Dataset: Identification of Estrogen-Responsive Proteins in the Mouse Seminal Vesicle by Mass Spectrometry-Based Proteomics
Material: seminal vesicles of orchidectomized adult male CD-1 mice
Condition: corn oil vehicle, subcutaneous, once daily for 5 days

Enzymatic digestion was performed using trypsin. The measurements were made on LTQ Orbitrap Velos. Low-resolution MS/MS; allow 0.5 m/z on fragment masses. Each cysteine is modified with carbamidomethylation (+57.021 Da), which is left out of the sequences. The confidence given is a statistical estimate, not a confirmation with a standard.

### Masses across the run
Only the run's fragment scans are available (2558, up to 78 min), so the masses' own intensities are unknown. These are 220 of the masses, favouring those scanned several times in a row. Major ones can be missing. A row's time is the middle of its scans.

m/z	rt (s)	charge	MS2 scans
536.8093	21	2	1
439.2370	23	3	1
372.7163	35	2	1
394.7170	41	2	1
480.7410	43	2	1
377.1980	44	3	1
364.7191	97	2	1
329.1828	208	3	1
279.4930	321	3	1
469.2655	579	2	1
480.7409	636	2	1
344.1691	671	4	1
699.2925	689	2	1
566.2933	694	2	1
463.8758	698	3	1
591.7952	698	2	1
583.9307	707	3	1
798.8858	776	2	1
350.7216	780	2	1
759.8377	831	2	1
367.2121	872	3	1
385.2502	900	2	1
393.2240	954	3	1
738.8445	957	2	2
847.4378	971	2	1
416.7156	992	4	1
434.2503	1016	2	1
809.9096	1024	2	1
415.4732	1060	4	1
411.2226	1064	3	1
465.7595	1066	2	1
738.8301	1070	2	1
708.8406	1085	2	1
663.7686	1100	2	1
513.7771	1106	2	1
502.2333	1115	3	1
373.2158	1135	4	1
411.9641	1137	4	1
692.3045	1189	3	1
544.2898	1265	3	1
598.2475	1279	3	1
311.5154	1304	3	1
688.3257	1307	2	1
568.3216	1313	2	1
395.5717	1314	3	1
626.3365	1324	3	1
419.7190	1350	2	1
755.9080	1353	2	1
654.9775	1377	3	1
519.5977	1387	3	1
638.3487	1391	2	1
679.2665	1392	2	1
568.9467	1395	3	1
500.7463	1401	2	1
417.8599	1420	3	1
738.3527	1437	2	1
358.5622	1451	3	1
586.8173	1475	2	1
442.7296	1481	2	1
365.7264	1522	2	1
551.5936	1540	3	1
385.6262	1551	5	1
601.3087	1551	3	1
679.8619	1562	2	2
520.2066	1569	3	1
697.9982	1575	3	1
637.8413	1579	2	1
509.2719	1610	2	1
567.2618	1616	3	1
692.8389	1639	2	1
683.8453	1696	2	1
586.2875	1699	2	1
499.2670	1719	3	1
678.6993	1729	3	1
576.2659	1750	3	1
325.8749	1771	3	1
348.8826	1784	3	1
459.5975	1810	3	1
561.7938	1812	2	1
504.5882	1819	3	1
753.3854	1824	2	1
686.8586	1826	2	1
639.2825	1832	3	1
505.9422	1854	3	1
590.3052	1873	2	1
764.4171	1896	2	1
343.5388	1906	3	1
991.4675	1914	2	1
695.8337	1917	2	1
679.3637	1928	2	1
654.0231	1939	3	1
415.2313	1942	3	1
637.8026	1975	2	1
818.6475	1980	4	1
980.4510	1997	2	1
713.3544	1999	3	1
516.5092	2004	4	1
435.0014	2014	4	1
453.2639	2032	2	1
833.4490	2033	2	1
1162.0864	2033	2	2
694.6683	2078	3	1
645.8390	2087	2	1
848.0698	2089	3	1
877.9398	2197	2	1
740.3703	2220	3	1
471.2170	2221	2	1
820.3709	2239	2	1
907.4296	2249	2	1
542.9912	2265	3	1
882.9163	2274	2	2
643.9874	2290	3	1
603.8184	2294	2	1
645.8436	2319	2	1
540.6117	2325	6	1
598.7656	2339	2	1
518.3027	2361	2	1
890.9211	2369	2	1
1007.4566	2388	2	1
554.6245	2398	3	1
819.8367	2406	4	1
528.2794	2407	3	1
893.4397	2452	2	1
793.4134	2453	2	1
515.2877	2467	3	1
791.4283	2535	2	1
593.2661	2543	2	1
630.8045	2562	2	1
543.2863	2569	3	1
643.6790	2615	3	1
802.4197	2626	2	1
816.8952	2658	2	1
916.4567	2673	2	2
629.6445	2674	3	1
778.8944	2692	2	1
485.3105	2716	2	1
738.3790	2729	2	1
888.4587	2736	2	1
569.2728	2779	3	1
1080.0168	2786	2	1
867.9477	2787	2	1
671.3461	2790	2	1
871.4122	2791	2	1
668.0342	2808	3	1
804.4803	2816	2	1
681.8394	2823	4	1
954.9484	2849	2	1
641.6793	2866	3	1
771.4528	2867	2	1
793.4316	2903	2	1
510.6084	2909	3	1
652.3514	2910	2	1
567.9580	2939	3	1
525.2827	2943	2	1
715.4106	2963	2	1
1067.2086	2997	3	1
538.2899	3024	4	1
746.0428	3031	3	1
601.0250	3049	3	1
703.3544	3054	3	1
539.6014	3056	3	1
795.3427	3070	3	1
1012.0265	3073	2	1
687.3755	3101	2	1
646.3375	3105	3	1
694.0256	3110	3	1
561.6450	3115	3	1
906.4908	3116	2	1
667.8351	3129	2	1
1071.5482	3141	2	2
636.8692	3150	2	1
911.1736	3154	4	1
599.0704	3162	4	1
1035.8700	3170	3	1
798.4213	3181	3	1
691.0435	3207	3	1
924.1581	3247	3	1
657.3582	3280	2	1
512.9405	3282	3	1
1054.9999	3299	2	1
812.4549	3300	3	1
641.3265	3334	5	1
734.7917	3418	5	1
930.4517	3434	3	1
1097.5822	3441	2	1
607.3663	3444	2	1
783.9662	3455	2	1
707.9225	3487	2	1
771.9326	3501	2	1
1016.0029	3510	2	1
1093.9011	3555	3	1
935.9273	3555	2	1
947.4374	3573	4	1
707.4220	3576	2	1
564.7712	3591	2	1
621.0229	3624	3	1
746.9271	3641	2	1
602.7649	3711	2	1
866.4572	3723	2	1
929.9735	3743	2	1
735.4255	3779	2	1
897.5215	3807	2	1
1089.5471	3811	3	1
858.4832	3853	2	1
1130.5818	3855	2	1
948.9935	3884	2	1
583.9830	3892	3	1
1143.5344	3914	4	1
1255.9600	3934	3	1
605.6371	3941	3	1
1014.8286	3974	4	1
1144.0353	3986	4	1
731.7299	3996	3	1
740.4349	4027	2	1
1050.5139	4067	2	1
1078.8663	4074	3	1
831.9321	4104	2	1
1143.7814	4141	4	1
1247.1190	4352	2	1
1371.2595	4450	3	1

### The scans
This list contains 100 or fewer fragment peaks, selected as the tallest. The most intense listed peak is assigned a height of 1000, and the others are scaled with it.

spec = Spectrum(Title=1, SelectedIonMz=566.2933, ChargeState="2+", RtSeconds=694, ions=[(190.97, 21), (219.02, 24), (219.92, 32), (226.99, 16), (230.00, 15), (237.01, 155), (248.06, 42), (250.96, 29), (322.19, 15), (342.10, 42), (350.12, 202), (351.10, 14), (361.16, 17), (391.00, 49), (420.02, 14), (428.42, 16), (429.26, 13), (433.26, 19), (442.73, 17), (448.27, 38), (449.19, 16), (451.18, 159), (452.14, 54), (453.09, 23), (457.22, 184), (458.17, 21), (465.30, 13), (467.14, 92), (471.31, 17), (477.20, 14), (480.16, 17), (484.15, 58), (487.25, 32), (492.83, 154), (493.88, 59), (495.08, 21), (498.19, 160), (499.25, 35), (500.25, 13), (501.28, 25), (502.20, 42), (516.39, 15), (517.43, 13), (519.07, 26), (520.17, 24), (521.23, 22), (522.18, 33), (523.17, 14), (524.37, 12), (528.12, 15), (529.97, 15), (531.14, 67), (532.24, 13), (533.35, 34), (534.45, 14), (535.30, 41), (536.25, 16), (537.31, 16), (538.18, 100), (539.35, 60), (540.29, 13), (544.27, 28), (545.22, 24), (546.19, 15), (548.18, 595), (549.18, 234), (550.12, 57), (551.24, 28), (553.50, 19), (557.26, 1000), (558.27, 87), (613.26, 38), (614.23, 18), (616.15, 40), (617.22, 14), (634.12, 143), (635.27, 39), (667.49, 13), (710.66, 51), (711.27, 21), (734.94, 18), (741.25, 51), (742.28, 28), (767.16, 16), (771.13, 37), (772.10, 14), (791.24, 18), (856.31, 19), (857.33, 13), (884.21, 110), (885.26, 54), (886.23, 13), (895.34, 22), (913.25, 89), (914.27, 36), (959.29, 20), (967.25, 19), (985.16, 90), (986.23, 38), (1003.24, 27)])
Matched peaks:
498.19	y4
613.26	y5 +D
741.25	y6 +K
913.25	y8 +GD
457.22	y8 2+
492.83	y9 2+ +A
219.02	b2 +FA
391.00	b4 +GD
519.07	b5 +K
634.12	b6 +D
771.13	b7 +H
884.21	b8 +L
985.16	b9 +T
895.34	y8-H2O
502.20	b5-NH3
616.15	b6-H2O
190.97	a2
557.26	p-H2O 2+
499.25	y4 isotope
614.23	y5 isotope
617.22	b6-H2O isotope
635.27	b6 isotope
742.28	y6 isotope
772.10	b7 isotope
885.26	b8 isotope
914.27	y8 isotope
986.23	b9 isotope
Peptide: FAGDKDHLTK (confidence 99%)
Protein: Protein S100-A10 (S100a10, P08207)

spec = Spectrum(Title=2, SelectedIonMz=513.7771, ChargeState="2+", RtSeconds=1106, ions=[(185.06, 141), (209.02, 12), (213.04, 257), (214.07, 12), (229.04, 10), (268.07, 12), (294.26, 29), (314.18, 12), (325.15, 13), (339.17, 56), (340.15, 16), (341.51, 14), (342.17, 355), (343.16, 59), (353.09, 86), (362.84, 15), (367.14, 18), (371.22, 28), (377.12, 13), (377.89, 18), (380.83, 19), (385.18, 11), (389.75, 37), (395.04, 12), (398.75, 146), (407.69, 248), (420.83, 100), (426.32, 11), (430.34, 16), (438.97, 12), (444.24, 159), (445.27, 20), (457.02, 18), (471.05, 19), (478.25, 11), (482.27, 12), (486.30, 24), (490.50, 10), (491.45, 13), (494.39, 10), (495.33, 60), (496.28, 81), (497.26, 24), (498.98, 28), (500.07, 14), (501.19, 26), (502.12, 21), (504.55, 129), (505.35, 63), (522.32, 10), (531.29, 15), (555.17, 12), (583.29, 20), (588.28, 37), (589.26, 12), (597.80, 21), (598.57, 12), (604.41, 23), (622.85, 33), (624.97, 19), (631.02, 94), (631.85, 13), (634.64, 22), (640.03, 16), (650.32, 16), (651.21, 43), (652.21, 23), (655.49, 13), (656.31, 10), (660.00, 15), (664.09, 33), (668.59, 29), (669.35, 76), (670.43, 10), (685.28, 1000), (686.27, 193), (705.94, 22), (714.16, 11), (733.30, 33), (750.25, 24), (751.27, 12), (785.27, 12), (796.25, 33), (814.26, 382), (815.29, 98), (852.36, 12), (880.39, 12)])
Matched peaks:
444.24	y4
588.28	y6 +GS
685.28	y7 +P
814.26	y8 +E
407.69	y8 2+
213.04	b2 +LV
342.17	b3 +E
496.28	b5 +PG
398.75	y8-H2O 2+
733.30	b8-H2O
185.06	a2
504.55	p-H2O 2+
445.27	y4 isotope
497.26	b5 isotope
589.26	y6 isotope
686.27	y7 isotope
815.29	y8 isotope
Peptide: LVEPGSPAEK (confidence 99%)
Protein: Na(+)/H(+) exchange regulatory cofactor NHE-RF1 (Nherf1, P70441)

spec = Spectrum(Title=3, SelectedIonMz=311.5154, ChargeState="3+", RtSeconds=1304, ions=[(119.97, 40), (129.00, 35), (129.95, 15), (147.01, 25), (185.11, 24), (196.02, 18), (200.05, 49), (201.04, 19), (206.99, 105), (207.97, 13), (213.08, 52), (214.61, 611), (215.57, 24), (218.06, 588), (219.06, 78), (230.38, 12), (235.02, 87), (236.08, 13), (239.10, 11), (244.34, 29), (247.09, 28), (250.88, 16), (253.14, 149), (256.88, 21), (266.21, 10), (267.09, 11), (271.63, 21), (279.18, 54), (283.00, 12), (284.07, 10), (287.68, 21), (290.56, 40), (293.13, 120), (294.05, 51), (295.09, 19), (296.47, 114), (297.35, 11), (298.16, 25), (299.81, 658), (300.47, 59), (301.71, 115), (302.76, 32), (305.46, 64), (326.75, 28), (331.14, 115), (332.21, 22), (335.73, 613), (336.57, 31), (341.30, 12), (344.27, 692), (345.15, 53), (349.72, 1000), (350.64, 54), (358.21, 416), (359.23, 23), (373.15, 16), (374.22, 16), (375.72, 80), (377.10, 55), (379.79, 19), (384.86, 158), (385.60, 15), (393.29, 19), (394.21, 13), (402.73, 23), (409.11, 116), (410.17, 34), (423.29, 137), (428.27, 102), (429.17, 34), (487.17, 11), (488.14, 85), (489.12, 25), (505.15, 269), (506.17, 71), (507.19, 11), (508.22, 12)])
Matched peaks:
147.01	y1 +K
218.06	y2 +A
331.14	y3 +L
428.27	y4 +P
214.61	y4 2+
271.63	y5 2+ +N
349.72	y6 2+ +R
423.29	y7 2+ +F
235.02	b2 +SF
505.15	b4 +RN
253.14	b4 2+
301.71	b5 2+ +P
358.21	b6 2+ +L
129.00	y1-H2O
200.05	y2-H2O
488.14	b4-NH3
384.86	b7-H2O 2+
206.99	a2
119.97	immonium F
429.17	y4 isotope
489.12	b4-NH3 isotope
506.17	b4 isotope
Peptide: SFRNPLAK (confidence 99%)
Protein: Alpha-enolase (Eno1, P17182)

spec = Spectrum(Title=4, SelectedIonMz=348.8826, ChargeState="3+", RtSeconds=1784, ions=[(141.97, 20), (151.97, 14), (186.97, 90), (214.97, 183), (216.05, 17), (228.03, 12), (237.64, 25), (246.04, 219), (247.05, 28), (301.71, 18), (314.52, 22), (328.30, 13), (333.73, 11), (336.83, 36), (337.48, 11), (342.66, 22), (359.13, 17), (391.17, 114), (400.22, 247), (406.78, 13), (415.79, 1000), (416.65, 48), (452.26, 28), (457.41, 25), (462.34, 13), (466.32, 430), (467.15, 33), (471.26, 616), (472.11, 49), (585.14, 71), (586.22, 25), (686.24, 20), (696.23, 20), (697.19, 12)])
Matched peaks:
246.04	y2 +VK
237.64	y4 2+ +LD
415.79	y7 2+ +LDK
466.32	y8 2+ +T
214.97	b2 +LT
342.66	b6 2+
400.22	b7 2+ +D
391.17	b7-H2O 2+
186.97	a2
Peptide: LTLDKLDVK (confidence 99%)
Protein: Phosphoglycerate kinase 1 (Pgk1, P09411)

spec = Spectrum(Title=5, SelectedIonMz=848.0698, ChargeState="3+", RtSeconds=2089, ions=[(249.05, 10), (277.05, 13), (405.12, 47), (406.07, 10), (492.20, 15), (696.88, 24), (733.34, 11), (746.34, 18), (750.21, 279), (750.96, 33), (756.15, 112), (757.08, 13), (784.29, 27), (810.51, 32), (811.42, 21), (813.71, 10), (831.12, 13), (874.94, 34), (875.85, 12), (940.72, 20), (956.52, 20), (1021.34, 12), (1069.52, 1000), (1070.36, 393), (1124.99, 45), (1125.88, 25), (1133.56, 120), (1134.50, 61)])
Matched peaks:
696.88	y12 2+
874.94	y15 2+ +QEV
1069.52	y18 2+ +PEY
756.15	y19 3+ +Q
810.51	y20 3+ +Y
405.12	b3 +LYQ
750.21	y19-H2O 3+
1133.56	y19 2+ or b9-NH3
406.07	b3 isotope
Peptide: LYQPEYQEVSTEEQREEISGK (confidence 99%)
Protein: Hypoxia up-regulated protein 1 (Hyou1, Q9JKR6)

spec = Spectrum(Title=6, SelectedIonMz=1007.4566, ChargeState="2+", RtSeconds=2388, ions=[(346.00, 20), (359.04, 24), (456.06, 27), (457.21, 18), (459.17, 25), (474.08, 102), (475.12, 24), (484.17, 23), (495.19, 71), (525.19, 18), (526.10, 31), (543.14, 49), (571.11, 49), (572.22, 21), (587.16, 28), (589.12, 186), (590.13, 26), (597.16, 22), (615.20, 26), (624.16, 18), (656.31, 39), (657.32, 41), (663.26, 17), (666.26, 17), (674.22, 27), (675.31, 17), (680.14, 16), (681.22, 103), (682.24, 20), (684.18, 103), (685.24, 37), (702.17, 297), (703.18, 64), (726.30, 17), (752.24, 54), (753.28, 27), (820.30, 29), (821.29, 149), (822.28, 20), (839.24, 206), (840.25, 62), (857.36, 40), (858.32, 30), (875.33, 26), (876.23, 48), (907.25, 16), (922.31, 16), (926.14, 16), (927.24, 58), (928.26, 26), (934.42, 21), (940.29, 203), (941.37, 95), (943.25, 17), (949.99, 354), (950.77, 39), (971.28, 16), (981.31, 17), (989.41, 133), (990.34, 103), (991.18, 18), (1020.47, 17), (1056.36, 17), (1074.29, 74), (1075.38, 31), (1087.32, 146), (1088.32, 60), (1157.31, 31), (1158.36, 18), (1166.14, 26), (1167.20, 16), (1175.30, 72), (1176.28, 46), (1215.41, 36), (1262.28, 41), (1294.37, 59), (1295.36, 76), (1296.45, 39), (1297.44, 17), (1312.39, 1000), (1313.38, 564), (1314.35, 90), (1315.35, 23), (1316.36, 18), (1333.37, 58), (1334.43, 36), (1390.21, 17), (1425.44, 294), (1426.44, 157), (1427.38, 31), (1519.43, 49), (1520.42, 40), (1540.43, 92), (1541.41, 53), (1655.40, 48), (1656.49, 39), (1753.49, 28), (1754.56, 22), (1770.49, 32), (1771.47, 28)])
Matched peaks:
495.19	y4
624.16	y5 +E
681.22	y6 +G
752.24	y7 +A
839.24	y8 +S
940.29	y9 +T
1087.32	y10 +F
1215.41	y11 +Q
1312.39	y12 +P
1425.44	y13 +L
1540.43	y14 +D
949.99	y17 2+ +KDD
359.04	b3 +DKD
474.08	b4 +D
589.12	b5 +D
702.17	b6 +L
927.24	b8 +PQ
1074.29	b9 +F
1175.30	b10 +T
1262.28	b11 +S
1333.37	b12 +A
1519.43	b14 +GE
821.29	y8-H2O
922.31	y9-H2O
1294.37	y12-H2O
1295.36	y12-NH3
456.06	b4-H2O
571.11	b5-H2O
684.18	b6-H2O
1056.36	b9-H2O
1157.31	b10-H2O
674.22	a6
475.12	b4 isotope
572.22	b5-H2O isotope
590.13	b5 isotope
682.24	y6 isotope
703.18	b6 isotope
753.28	y7 isotope
840.25	y8 isotope
928.26	b8 isotope
941.37	y9 isotope
1075.38	b9 isotope
1088.32	y10 isotope
1176.28	b10 isotope
1296.45	y12-NH3 isotope
1313.38	y12 isotope
1334.43	b12 isotope
1426.44	y13 isotope
1520.42	b14 isotope
1541.41	y14 isotope
Peptide: DKDDDLPQFTSAGESFNK (confidence 99%)
Protein: Cytosol aminopeptidase (Lap3, Q9CPY7)

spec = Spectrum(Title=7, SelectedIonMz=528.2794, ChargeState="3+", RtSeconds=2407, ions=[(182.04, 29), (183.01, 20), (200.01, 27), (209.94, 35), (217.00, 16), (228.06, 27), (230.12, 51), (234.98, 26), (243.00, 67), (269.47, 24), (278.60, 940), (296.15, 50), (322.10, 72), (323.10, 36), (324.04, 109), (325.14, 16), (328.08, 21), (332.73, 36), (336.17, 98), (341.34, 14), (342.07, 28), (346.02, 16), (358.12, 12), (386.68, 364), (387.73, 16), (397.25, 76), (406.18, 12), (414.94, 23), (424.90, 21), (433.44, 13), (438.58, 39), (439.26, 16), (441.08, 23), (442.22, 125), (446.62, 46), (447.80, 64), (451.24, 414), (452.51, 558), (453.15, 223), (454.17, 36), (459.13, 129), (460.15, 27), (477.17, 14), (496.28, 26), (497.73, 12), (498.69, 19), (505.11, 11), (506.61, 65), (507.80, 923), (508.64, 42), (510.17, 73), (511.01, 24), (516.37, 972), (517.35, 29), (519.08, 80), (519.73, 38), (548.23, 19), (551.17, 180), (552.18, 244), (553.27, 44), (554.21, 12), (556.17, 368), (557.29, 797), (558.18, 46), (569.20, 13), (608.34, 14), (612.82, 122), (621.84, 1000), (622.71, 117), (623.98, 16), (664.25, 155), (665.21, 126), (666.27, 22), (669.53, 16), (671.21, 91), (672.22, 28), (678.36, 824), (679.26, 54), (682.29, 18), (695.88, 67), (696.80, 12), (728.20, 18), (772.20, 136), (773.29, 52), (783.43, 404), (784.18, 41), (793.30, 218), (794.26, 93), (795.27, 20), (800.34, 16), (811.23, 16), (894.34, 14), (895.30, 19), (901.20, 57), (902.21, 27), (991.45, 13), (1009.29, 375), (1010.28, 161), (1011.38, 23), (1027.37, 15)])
Matched peaks:
322.10	y2 +FR
459.13	y3 +H
556.17	y4 +P
278.60	y4 2+
671.21	y5 +D
336.17	y5 2+
772.20	y6 +T
386.68	y6 2+
901.20	y7 +E
451.24	y7 2+
507.80	y8 2+ +L
557.29	y9 2+ +V
621.84	y10 2+ +E
678.36	y11 2+ +I
452.51	y11 3+
228.06	b2 +QV
612.82	y10-H2O 2+
324.04	b3-NH3
453.15	b4-NH3
551.17	b5-H2O
552.18	b5-NH3
664.25	b6-H2O
793.30	b7-H2O
200.01	a2
454.17	b4-NH3 isotope
460.15	y3 isotope
553.27	b5-NH3 isotope
672.22	y5 isotope
773.29	y6 isotope
794.26	b7-H2O isotope
902.21	y7 isotope
Peptide: QVIEVLETDPHFR (confidence 99%)
Protein: Nucleobindin-2 (Nucb2, P81117)

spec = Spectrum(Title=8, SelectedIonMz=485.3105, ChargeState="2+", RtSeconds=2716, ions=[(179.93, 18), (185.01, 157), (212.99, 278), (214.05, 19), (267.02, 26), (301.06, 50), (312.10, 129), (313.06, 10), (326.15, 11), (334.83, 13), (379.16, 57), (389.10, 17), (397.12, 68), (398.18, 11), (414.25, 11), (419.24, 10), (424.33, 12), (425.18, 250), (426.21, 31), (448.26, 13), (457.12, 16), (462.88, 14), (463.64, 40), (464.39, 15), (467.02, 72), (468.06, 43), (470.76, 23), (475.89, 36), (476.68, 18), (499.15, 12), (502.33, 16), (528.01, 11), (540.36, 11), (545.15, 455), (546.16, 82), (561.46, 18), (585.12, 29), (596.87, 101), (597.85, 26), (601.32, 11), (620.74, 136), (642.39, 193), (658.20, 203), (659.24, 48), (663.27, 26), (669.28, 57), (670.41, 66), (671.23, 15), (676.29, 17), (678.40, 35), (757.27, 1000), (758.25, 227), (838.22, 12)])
Matched peaks:
301.06	y3 +PGK
545.15	y5 +PF
658.20	y6 +L
757.27	y7 +V
379.16	y7 2+
212.99	b2 +LV
312.10	b3 +V
425.18	b4 +L
669.28	b6 +PF
185.01	a2
397.12	a4
426.21	b4 isotope
546.16	y5 isotope
659.24	y6 isotope
758.25	y7 isotope
Peptide: LVVLPFPGK (confidence 99%)
Protein: Fetuin-B (Fetub, Q9QXC1)

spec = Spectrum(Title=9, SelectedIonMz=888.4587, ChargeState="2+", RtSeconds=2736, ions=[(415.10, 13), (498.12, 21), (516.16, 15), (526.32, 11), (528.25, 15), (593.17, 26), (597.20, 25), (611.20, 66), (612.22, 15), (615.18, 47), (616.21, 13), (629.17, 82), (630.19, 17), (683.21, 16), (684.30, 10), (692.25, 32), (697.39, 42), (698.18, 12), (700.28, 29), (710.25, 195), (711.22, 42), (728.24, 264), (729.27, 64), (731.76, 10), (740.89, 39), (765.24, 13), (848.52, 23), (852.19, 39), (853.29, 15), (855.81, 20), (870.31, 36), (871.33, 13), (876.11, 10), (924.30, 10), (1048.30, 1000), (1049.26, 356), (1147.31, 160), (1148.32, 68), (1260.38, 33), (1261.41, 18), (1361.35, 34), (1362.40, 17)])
Matched peaks:
852.19	y7
1048.30	y9 +PV
1147.31	y10 +V
1260.38	y11 +L
629.17	b6
728.24	b7 +V
498.12	b5-H2O
611.20	b6-H2O
710.25	b7-H2O
700.28	a7
612.22	b6-H2O isotope
630.19	b6 isotope
729.27	b7 isotope
853.29	y7 isotope
1049.26	y9 isotope
1148.32	y10 isotope
1261.41	y11 isotope
Peptide: LSDVTLVPVSCSELEK (confidence 90%)
Protein: Putative hydrolase DDAH2 (Ddah2, Q99LD8)

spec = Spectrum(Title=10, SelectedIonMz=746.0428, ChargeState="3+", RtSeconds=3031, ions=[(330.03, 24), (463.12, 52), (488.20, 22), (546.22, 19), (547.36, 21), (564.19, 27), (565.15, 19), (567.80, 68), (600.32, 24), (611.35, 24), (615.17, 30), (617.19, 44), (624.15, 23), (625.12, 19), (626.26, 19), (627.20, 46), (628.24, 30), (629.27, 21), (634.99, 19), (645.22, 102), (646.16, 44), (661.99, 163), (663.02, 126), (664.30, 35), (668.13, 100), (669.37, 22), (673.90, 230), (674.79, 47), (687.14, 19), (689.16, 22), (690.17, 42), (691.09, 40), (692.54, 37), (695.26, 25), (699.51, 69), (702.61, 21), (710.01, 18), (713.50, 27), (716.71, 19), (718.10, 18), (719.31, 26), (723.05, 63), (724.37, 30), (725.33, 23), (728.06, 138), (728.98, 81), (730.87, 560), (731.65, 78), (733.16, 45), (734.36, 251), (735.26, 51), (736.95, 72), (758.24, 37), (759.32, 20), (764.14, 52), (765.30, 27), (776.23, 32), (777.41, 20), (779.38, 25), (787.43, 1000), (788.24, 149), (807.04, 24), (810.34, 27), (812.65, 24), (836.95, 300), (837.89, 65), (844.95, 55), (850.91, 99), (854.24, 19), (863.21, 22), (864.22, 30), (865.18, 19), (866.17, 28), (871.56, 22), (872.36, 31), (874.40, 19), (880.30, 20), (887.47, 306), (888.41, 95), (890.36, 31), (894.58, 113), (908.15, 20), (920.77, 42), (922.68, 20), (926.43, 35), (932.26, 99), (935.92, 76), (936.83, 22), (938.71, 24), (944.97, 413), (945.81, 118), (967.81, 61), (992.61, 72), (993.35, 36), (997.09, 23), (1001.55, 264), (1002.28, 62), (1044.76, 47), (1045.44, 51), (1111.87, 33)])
Matched peaks:
488.20	y5
673.90	y12 2+
730.87	y13 2+ +N
787.43	y14 2+ +I
836.95	y15 2+ +V
887.47	y16 2+ +T
944.97	y17 2+ +D
668.13	y18 3+ +L
463.12	b4
564.19	b5 +T
645.22	b6-H2O
728.06	b13-H2O 2+
1001.55	y18 2+ or y9-H2O
646.16	b6-H2O isotope
Peptide: FSLDTVINPDDRVFEQGGAR (confidence 90%)
Protein: Iron-sulfur cluster assembly 2 homolog, mitochondrial (Isca2, Q9DCB8)

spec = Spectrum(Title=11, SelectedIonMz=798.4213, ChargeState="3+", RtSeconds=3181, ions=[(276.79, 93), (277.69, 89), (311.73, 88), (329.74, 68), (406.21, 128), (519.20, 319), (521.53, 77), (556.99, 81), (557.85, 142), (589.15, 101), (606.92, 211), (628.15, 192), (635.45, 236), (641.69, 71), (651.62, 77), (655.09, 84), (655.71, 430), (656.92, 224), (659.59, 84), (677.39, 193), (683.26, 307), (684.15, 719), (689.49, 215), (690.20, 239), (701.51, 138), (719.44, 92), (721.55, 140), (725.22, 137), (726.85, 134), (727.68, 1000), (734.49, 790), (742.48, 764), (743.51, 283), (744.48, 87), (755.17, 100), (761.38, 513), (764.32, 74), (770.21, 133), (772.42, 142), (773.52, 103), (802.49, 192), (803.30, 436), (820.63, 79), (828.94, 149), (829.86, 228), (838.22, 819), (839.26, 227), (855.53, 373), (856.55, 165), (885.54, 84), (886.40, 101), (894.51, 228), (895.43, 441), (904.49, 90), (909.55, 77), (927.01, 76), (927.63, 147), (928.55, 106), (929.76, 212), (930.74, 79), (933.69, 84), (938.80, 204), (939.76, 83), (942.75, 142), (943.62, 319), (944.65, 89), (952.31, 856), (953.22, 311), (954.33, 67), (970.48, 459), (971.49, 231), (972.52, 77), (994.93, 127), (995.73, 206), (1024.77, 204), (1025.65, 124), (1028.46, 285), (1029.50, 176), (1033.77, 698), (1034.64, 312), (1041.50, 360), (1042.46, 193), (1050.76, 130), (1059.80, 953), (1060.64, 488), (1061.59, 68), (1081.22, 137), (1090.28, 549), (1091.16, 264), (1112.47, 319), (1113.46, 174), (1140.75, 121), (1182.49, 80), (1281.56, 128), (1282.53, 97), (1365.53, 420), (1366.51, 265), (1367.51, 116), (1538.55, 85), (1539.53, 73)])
Matched peaks:
742.48	y6
855.53	y7 +L
970.48	y8 +D
1041.50	y9 +A
521.53	y9 2+
1112.47	y10 +A
556.99	y10 2+
1365.53	y13 +PGV
683.26	y13 2+
802.49	y15 2+ +HT
838.22	y16 2+ +A
894.51	y17 2+ +I
952.31	y18 2+ +D
1033.77	y19 2+ +Y
689.49	y19 3+
1090.28	y20 2+ +L
1140.75	y21 2+ +T
719.44	b6
927.63	b8 +AH
1028.46	b9 +T
1182.49	b11 +PG
1281.56	b12 +V
641.69	b12 2+
770.21	b15 2+ +AAD
938.80	b18 2+ +LSH
994.93	b19 2+ +I
1059.80	b20 2+ +E
772.42	b7-H2O
909.55	b8-H2O
1050.76	b20-H2O 2+
743.51	y6 isotope
856.55	y7 isotope
928.55	b8 isotope
971.49	y8 isotope
1029.50	b9 isotope
1042.46	y9 isotope
1113.46	y10 isotope
1282.53	b12 isotope
1366.51	y13 isotope
Peptide: LTLYDIAHTPGVAADLSHIETR (confidence 99%)
Protein: Malate dehydrogenase, mitochondrial (Mdh2, P08249)

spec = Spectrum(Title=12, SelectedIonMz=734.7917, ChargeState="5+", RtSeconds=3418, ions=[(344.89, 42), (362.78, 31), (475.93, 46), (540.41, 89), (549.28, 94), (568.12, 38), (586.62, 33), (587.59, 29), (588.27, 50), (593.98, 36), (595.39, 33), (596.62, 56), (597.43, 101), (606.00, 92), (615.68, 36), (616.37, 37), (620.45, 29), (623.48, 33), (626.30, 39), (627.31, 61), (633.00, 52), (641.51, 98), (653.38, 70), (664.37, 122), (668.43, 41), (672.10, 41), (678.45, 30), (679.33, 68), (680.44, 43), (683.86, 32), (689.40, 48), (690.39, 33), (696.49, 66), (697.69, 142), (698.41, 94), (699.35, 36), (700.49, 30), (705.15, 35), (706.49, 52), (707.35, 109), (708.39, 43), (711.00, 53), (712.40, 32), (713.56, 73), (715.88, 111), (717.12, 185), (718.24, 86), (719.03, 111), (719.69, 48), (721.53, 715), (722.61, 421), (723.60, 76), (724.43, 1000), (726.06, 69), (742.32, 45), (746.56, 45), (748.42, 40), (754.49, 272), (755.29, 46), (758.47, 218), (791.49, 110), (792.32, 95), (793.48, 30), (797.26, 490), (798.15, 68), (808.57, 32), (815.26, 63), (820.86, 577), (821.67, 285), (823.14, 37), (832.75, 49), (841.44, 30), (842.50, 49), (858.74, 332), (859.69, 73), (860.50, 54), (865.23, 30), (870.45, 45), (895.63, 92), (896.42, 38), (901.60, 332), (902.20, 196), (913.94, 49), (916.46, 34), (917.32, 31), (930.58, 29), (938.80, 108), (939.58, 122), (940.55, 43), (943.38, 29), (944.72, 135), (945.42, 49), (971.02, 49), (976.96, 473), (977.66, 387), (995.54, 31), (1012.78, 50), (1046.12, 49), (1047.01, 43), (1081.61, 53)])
Matched peaks:
679.33	y6
717.12	y13 2+
895.63	y17 2+
664.37	y19 3+ +IS
721.53	y21 3+ +AT
797.26	y23 3+ +QV
820.86	y24 3+ +A
858.74	y25 3+ +I
901.60	y26 3+ +E
944.72	y27 3+ +E
540.41	b5
742.32	b7 +TT
549.28	b10 2+ +PEE
606.00	b11 2+ +I
724.43	b7-H2O
641.51	b6 or b12 2+
976.96	b19 2+ or y28 3+
Peptide: QSKPVTTPEEIAQVATISANGDKDIGNIISDAMKK (confidence 90%)
Protein: 60 kDa heat shock protein, mitochondrial (Hspd1, P63038)

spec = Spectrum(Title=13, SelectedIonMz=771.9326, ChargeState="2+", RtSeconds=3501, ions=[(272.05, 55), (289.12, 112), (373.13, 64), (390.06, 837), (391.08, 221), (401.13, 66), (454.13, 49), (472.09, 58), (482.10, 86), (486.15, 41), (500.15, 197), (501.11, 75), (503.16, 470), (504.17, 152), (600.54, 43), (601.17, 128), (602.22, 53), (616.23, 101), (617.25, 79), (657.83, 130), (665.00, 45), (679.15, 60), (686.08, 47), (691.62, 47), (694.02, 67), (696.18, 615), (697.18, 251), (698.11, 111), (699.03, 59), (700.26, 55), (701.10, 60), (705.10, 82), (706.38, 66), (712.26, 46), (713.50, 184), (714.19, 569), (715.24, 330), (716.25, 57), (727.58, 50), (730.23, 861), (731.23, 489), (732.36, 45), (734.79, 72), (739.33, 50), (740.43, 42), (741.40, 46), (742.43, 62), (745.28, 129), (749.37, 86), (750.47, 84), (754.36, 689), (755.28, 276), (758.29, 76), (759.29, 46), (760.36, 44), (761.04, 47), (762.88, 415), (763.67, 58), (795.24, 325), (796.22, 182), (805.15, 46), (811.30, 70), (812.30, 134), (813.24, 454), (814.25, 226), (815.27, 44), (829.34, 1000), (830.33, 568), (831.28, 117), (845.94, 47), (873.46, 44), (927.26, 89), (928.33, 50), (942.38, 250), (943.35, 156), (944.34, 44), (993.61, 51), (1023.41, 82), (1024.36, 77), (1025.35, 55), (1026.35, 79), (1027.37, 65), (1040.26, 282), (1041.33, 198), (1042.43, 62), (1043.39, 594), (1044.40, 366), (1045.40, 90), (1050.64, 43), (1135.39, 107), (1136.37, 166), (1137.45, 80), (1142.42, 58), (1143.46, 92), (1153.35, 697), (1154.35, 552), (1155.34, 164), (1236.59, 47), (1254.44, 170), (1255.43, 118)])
Matched peaks:
289.12	y2 +NR
390.06	y3 +T
503.16	y4 +L
616.23	y5 +I
730.23	y6 +N
829.34	y7 +V
942.38	y8 +I
1043.39	y9 +T
1142.42	y10 +V
401.13	b4
500.15	b5 +V
601.17	b6 +T
714.19	b7 +I
813.24	b8 +V
927.26	b9 +N
1040.26	b10 +I
1153.35	b11 +L
1254.44	b12 +T
486.15	y4-NH3
712.26	y6-H2O
811.30	y7-H2O
812.30	y7-NH3
1026.35	y9-NH3
482.10	b5-H2O
696.18	b7-H2O
795.24	b8-H2O
1023.41	b10-NH3
1135.39	b11-H2O
1136.37	b11-NH3
1236.59	b12-H2O
472.09	a5
762.88	p-H2O 2+
391.08	y3 isotope
501.11	b5 isotope
504.17	y4 isotope
602.22	b6 isotope
697.18	b7-H2O isotope
715.24	b7 isotope
731.23	y6 isotope
796.22	b8-H2O isotope
814.25	b8 isotope
830.33	y7 isotope
928.33	b9 isotope
943.35	y8 isotope
1027.37	y9-NH3 isotope
1041.33	b10 isotope
1044.40	y9 isotope
1137.45	b11-NH3 isotope
1154.35	b11 isotope
1255.43	b12 isotope
Peptide: GVDEVTIVNILTNR (confidence 90%)
Protein: Annexin A2 (Anxa2, P07356)

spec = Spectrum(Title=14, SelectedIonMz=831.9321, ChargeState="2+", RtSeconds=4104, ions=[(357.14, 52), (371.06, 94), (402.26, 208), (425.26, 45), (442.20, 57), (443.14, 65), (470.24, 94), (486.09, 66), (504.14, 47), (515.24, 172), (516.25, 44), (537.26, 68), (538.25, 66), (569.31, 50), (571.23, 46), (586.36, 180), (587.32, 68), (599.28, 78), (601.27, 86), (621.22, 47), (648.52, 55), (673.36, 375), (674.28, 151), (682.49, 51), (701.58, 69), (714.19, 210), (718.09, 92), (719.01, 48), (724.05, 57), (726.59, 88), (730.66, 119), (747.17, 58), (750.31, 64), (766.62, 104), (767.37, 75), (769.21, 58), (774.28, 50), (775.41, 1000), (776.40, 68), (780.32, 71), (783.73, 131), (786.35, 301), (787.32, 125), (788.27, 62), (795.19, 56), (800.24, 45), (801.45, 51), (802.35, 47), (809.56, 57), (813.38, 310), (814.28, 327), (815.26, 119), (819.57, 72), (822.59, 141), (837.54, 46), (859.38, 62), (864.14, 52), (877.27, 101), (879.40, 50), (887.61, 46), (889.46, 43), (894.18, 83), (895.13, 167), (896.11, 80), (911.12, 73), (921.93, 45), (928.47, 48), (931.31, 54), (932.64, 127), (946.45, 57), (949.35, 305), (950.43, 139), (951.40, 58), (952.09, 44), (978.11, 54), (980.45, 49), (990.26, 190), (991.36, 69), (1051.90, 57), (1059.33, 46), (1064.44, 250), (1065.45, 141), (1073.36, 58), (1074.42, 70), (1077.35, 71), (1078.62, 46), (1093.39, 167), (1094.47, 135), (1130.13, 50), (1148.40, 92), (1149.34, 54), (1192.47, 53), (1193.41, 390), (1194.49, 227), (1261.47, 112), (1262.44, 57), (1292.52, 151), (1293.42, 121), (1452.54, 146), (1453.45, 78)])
Matched peaks:
402.26	y3 +LNR
515.24	y4 +I
586.36	y5 +A
673.36	y6 +S
786.35	y7 +L
949.35	y8 +Y
1064.44	y9 +D
1193.41	y10 +E
1292.52	y11 +V
1452.54	y12 +C
775.41	y13 2+ +P
371.06	b3 +LPC
470.24	b4 +V
599.28	b5 +E
714.19	b6 +D
877.27	b7 +Y
990.26	b8 +L
1077.35	b9 +S
1148.40	b10 +A
1261.47	b11 +I
569.31	y5-NH3
859.38	b7-H2O
1059.33	b9-H2O
442.20	a4
571.23	a5
516.25	y4 isotope
587.32	y5 isotope
674.28	y6 isotope
787.32	y7 isotope
950.43	y8 isotope
991.36	b8 isotope
1065.45	y9 isotope
1149.34	b10 isotope
1194.49	y10 isotope
1262.44	b11 isotope
1293.42	y11 isotope
1453.45	y12 isotope
Peptide: LPCVEDYLSAILNR (confidence 99%)
Protein: Albumin (Alb, P07724)

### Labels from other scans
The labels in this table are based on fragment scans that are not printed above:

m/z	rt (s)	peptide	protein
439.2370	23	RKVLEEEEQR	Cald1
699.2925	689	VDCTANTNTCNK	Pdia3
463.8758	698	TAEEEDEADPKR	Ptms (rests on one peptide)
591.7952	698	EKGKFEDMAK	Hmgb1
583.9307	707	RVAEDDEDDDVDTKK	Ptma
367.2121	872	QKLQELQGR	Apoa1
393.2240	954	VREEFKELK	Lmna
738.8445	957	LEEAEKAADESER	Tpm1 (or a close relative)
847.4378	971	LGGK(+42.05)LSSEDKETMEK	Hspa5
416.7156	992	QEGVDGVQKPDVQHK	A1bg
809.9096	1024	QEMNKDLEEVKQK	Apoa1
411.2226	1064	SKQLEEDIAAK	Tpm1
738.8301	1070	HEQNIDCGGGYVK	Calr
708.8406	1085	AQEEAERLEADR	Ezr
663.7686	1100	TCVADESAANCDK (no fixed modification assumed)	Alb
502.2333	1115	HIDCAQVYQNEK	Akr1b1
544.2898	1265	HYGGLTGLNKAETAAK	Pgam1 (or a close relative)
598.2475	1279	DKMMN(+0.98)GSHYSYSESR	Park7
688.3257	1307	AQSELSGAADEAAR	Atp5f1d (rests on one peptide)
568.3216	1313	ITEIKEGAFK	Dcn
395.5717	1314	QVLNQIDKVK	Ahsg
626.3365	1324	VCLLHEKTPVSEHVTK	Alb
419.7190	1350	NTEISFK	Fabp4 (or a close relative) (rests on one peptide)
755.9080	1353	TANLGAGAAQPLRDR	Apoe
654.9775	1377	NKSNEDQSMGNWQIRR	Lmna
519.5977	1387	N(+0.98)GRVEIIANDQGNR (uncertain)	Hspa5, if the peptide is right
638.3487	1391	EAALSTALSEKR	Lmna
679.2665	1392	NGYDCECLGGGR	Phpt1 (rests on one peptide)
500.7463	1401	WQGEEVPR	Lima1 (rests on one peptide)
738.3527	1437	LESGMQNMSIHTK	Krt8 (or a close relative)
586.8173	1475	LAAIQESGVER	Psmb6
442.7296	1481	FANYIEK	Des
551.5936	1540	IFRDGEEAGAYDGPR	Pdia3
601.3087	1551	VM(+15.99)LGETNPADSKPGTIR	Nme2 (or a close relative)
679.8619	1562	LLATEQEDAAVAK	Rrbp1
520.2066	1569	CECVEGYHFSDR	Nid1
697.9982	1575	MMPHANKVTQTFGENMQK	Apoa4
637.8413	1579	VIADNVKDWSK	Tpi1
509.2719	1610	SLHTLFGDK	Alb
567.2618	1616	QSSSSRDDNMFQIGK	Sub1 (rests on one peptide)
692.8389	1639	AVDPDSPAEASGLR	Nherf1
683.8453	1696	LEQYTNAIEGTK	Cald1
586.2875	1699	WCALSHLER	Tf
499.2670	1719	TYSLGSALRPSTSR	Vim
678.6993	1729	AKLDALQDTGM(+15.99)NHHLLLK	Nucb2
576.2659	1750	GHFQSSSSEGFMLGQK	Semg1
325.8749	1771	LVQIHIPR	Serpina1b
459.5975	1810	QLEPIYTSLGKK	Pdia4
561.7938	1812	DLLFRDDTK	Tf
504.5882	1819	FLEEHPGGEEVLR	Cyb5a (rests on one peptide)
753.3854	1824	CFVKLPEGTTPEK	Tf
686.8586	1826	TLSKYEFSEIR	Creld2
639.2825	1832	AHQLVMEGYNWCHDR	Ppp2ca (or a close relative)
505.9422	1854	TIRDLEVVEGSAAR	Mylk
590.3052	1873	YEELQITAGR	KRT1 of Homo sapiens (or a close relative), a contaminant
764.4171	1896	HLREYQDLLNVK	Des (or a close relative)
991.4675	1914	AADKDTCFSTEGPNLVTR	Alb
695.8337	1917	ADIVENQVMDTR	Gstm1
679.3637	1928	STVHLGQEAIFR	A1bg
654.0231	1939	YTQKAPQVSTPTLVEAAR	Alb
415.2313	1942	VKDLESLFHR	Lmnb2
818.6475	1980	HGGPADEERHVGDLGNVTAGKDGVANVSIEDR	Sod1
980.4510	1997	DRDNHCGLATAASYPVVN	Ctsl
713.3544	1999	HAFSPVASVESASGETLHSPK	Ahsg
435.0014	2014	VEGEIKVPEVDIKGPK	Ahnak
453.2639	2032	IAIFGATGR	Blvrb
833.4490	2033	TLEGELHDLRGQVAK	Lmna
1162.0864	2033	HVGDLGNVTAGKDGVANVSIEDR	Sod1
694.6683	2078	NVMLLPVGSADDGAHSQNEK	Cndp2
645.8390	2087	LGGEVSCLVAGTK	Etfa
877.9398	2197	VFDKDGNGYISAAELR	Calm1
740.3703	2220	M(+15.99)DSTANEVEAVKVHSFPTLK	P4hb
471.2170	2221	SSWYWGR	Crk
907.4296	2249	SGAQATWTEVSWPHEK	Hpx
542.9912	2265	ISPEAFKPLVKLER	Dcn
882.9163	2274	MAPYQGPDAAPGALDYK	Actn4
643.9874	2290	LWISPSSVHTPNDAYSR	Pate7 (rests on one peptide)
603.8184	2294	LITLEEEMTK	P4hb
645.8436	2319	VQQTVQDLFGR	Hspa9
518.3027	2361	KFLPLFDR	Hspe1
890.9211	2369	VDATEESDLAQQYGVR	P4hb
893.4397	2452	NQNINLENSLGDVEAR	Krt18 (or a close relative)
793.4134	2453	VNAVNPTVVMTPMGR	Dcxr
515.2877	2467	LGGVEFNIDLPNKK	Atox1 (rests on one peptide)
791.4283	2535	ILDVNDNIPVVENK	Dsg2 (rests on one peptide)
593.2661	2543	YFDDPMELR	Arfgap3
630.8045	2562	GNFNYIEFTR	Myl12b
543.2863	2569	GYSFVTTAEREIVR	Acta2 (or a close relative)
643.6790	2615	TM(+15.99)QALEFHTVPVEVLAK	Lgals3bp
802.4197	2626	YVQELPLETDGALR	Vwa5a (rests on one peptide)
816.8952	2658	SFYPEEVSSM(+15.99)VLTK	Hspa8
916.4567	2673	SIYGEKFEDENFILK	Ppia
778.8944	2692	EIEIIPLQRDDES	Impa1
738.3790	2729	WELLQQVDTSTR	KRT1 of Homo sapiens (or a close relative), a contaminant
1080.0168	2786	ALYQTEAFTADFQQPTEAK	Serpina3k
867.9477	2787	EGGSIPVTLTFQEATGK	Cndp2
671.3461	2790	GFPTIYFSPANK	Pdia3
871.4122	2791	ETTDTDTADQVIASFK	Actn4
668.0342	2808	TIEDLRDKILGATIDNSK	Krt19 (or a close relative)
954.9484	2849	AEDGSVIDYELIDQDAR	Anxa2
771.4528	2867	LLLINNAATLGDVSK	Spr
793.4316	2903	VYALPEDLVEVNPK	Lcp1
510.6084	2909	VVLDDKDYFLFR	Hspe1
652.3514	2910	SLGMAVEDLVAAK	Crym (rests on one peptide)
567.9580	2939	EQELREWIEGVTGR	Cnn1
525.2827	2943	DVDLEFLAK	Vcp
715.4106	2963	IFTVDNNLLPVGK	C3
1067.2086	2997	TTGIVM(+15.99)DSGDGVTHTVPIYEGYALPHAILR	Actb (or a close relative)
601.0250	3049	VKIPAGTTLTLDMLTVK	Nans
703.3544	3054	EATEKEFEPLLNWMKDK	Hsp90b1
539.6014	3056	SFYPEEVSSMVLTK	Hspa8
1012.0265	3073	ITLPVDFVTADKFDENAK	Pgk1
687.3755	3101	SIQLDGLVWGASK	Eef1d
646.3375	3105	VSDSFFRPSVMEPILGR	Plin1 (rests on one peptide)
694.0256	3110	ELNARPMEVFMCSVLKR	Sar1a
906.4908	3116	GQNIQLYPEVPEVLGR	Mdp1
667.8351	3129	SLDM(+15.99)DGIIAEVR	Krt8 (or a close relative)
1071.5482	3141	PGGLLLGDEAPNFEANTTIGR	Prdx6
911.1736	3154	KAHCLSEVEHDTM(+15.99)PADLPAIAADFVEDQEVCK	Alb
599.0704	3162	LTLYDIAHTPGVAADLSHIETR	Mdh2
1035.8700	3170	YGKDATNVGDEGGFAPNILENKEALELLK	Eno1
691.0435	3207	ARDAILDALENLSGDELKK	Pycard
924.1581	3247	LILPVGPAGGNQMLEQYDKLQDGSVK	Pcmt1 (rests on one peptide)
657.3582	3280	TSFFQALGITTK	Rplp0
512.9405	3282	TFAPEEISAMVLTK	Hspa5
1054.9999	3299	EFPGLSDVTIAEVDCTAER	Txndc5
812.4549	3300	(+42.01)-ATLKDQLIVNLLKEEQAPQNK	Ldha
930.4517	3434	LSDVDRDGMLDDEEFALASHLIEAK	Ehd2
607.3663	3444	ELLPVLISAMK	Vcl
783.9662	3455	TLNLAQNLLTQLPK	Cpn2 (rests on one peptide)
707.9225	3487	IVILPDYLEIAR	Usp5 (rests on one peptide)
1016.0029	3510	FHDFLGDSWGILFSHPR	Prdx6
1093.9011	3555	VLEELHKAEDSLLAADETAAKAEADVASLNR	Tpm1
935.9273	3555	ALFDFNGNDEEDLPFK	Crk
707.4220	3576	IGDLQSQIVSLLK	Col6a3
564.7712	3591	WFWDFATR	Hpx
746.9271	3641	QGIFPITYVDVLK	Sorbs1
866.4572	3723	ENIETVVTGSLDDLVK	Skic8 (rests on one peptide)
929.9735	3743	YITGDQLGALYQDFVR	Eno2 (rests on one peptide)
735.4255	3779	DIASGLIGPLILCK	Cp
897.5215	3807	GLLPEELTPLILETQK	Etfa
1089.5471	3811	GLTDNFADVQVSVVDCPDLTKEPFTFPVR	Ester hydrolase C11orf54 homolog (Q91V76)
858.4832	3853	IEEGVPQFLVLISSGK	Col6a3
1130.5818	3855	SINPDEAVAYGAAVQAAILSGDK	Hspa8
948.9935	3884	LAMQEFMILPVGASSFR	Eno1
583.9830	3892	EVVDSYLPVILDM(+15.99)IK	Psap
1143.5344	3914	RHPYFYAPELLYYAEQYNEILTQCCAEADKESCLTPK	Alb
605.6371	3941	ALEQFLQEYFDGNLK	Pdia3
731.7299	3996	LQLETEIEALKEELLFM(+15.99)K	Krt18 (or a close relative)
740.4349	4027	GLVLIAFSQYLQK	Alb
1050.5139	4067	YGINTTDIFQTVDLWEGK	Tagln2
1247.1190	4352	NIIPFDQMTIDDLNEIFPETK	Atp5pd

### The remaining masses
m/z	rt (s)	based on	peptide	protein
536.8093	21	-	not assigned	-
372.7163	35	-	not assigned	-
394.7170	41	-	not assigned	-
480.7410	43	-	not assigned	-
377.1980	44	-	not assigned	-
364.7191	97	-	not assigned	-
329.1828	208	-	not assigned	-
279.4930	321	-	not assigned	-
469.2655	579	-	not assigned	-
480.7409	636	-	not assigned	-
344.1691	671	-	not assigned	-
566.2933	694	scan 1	FAGDKDHLTK	S100a10
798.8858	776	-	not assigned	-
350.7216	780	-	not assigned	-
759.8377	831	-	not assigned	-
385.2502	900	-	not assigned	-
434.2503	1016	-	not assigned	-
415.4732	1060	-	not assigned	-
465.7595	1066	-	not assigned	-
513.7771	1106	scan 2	LVEPGSPAEK	Nherf1
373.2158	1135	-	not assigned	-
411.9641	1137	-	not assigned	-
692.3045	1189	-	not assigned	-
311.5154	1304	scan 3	SFRNPLAK	Eno1
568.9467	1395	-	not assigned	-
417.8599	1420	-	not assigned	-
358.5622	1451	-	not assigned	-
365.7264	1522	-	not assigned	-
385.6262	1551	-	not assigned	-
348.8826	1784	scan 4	LTLDKLDVK	Pgk1
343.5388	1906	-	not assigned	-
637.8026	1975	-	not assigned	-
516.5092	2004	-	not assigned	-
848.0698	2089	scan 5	LYQPEYQEVSTEEQREEISGK	Hyou1
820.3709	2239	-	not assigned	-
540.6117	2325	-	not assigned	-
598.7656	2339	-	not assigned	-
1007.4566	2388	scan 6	DKDDDLPQFTSAGESFNK	Lap3
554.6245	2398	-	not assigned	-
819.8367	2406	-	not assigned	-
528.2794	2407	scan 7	QVIEVLETDPHFR	Nucb2
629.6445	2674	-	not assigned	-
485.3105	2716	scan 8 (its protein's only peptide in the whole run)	LVVLPFPGK	Fetub (rests on one peptide)
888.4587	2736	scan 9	LSDVTLVPVSCSELEK	Ddah2
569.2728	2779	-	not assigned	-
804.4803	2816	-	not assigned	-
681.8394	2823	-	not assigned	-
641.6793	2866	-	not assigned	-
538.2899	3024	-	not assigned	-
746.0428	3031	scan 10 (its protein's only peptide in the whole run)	FSLDTVINPDDRVFEQGGAR	Isca2 (rests on one peptide)
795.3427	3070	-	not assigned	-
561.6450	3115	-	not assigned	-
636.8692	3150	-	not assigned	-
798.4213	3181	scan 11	LTLYDIAHTPGVAADLSHIETR	Mdh2
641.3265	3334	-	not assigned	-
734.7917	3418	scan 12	QSKPVTTPEEIAQVATISANGDKDIGNIISDAMKK	Hspd1
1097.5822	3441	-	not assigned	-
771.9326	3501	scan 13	GVDEVTIVNILTNR	Anxa2
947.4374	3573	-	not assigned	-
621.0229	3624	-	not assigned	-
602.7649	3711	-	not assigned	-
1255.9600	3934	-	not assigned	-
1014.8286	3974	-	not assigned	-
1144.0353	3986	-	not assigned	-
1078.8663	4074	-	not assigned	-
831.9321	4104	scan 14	LPCVEDYLSAILNR	Alb
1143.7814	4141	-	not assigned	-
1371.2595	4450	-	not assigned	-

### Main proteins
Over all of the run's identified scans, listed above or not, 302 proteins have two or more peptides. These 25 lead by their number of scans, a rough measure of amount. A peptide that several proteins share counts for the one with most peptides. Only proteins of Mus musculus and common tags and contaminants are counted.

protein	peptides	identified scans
Albumin (Alb, P07724)	47	75
Endoplasmic reticulum chaperone BiP (Hspa5, P20029)	24	42
Serotransferrin (Tf, Q921I1)	27	33
Tropomyosin alpha-1 chain (Tpm1, P58771)	24	30
Protein disulfide-isomerase A3 (Pdia3, P27773)	24	28
Calreticulin (Calr, P14211)	22	27
Carboxylesterase 1D (Ces1d, Q8VCT4)	20	24
Keratin, type II cytoskeletal 8 (Krt8, P11679)	16	23
Heat shock cognate 71 kDa protein (Hspa8, P63017)	18	21
Caldesmon 1 (Cald1, E9QA15)	18	19
Nucleobindin-2 (Nucb2, P81117)	14	18
Desmin (Des, P31001)	15	17
Pyruvate kinase PKM (Pkm, P52480)	15	17
Peroxiredoxin-6 (Prdx6, O08709)	13	17
Actin, cytoplasmic 1 (Actb, P60710) (or a close relative)	12	17
Protein disulfide-isomerase (P4hb, P09103)	14	16
Keratin, type I cytoskeletal 18 (Krt18, P05784)	14	16
Prelamin-A/C (Lmna, P48678)	13	16
Vimentin (Vim, P20152)	13	16
Hemopexin (Hpx, Q91X72)	14	15
AHNAK nucleoprotein (Ahnak, E9Q616)	14	14
Phosphoglycerate kinase 1 (Pgk1, P09411)	12	14
Superoxide dismutase [Cu-Zn] (Sod1, P08228)	8	14
Endoplasmin (Hsp90b1, P08113)	12	13
Peroxiredoxin-1 (Prdx1, P35700)	10	13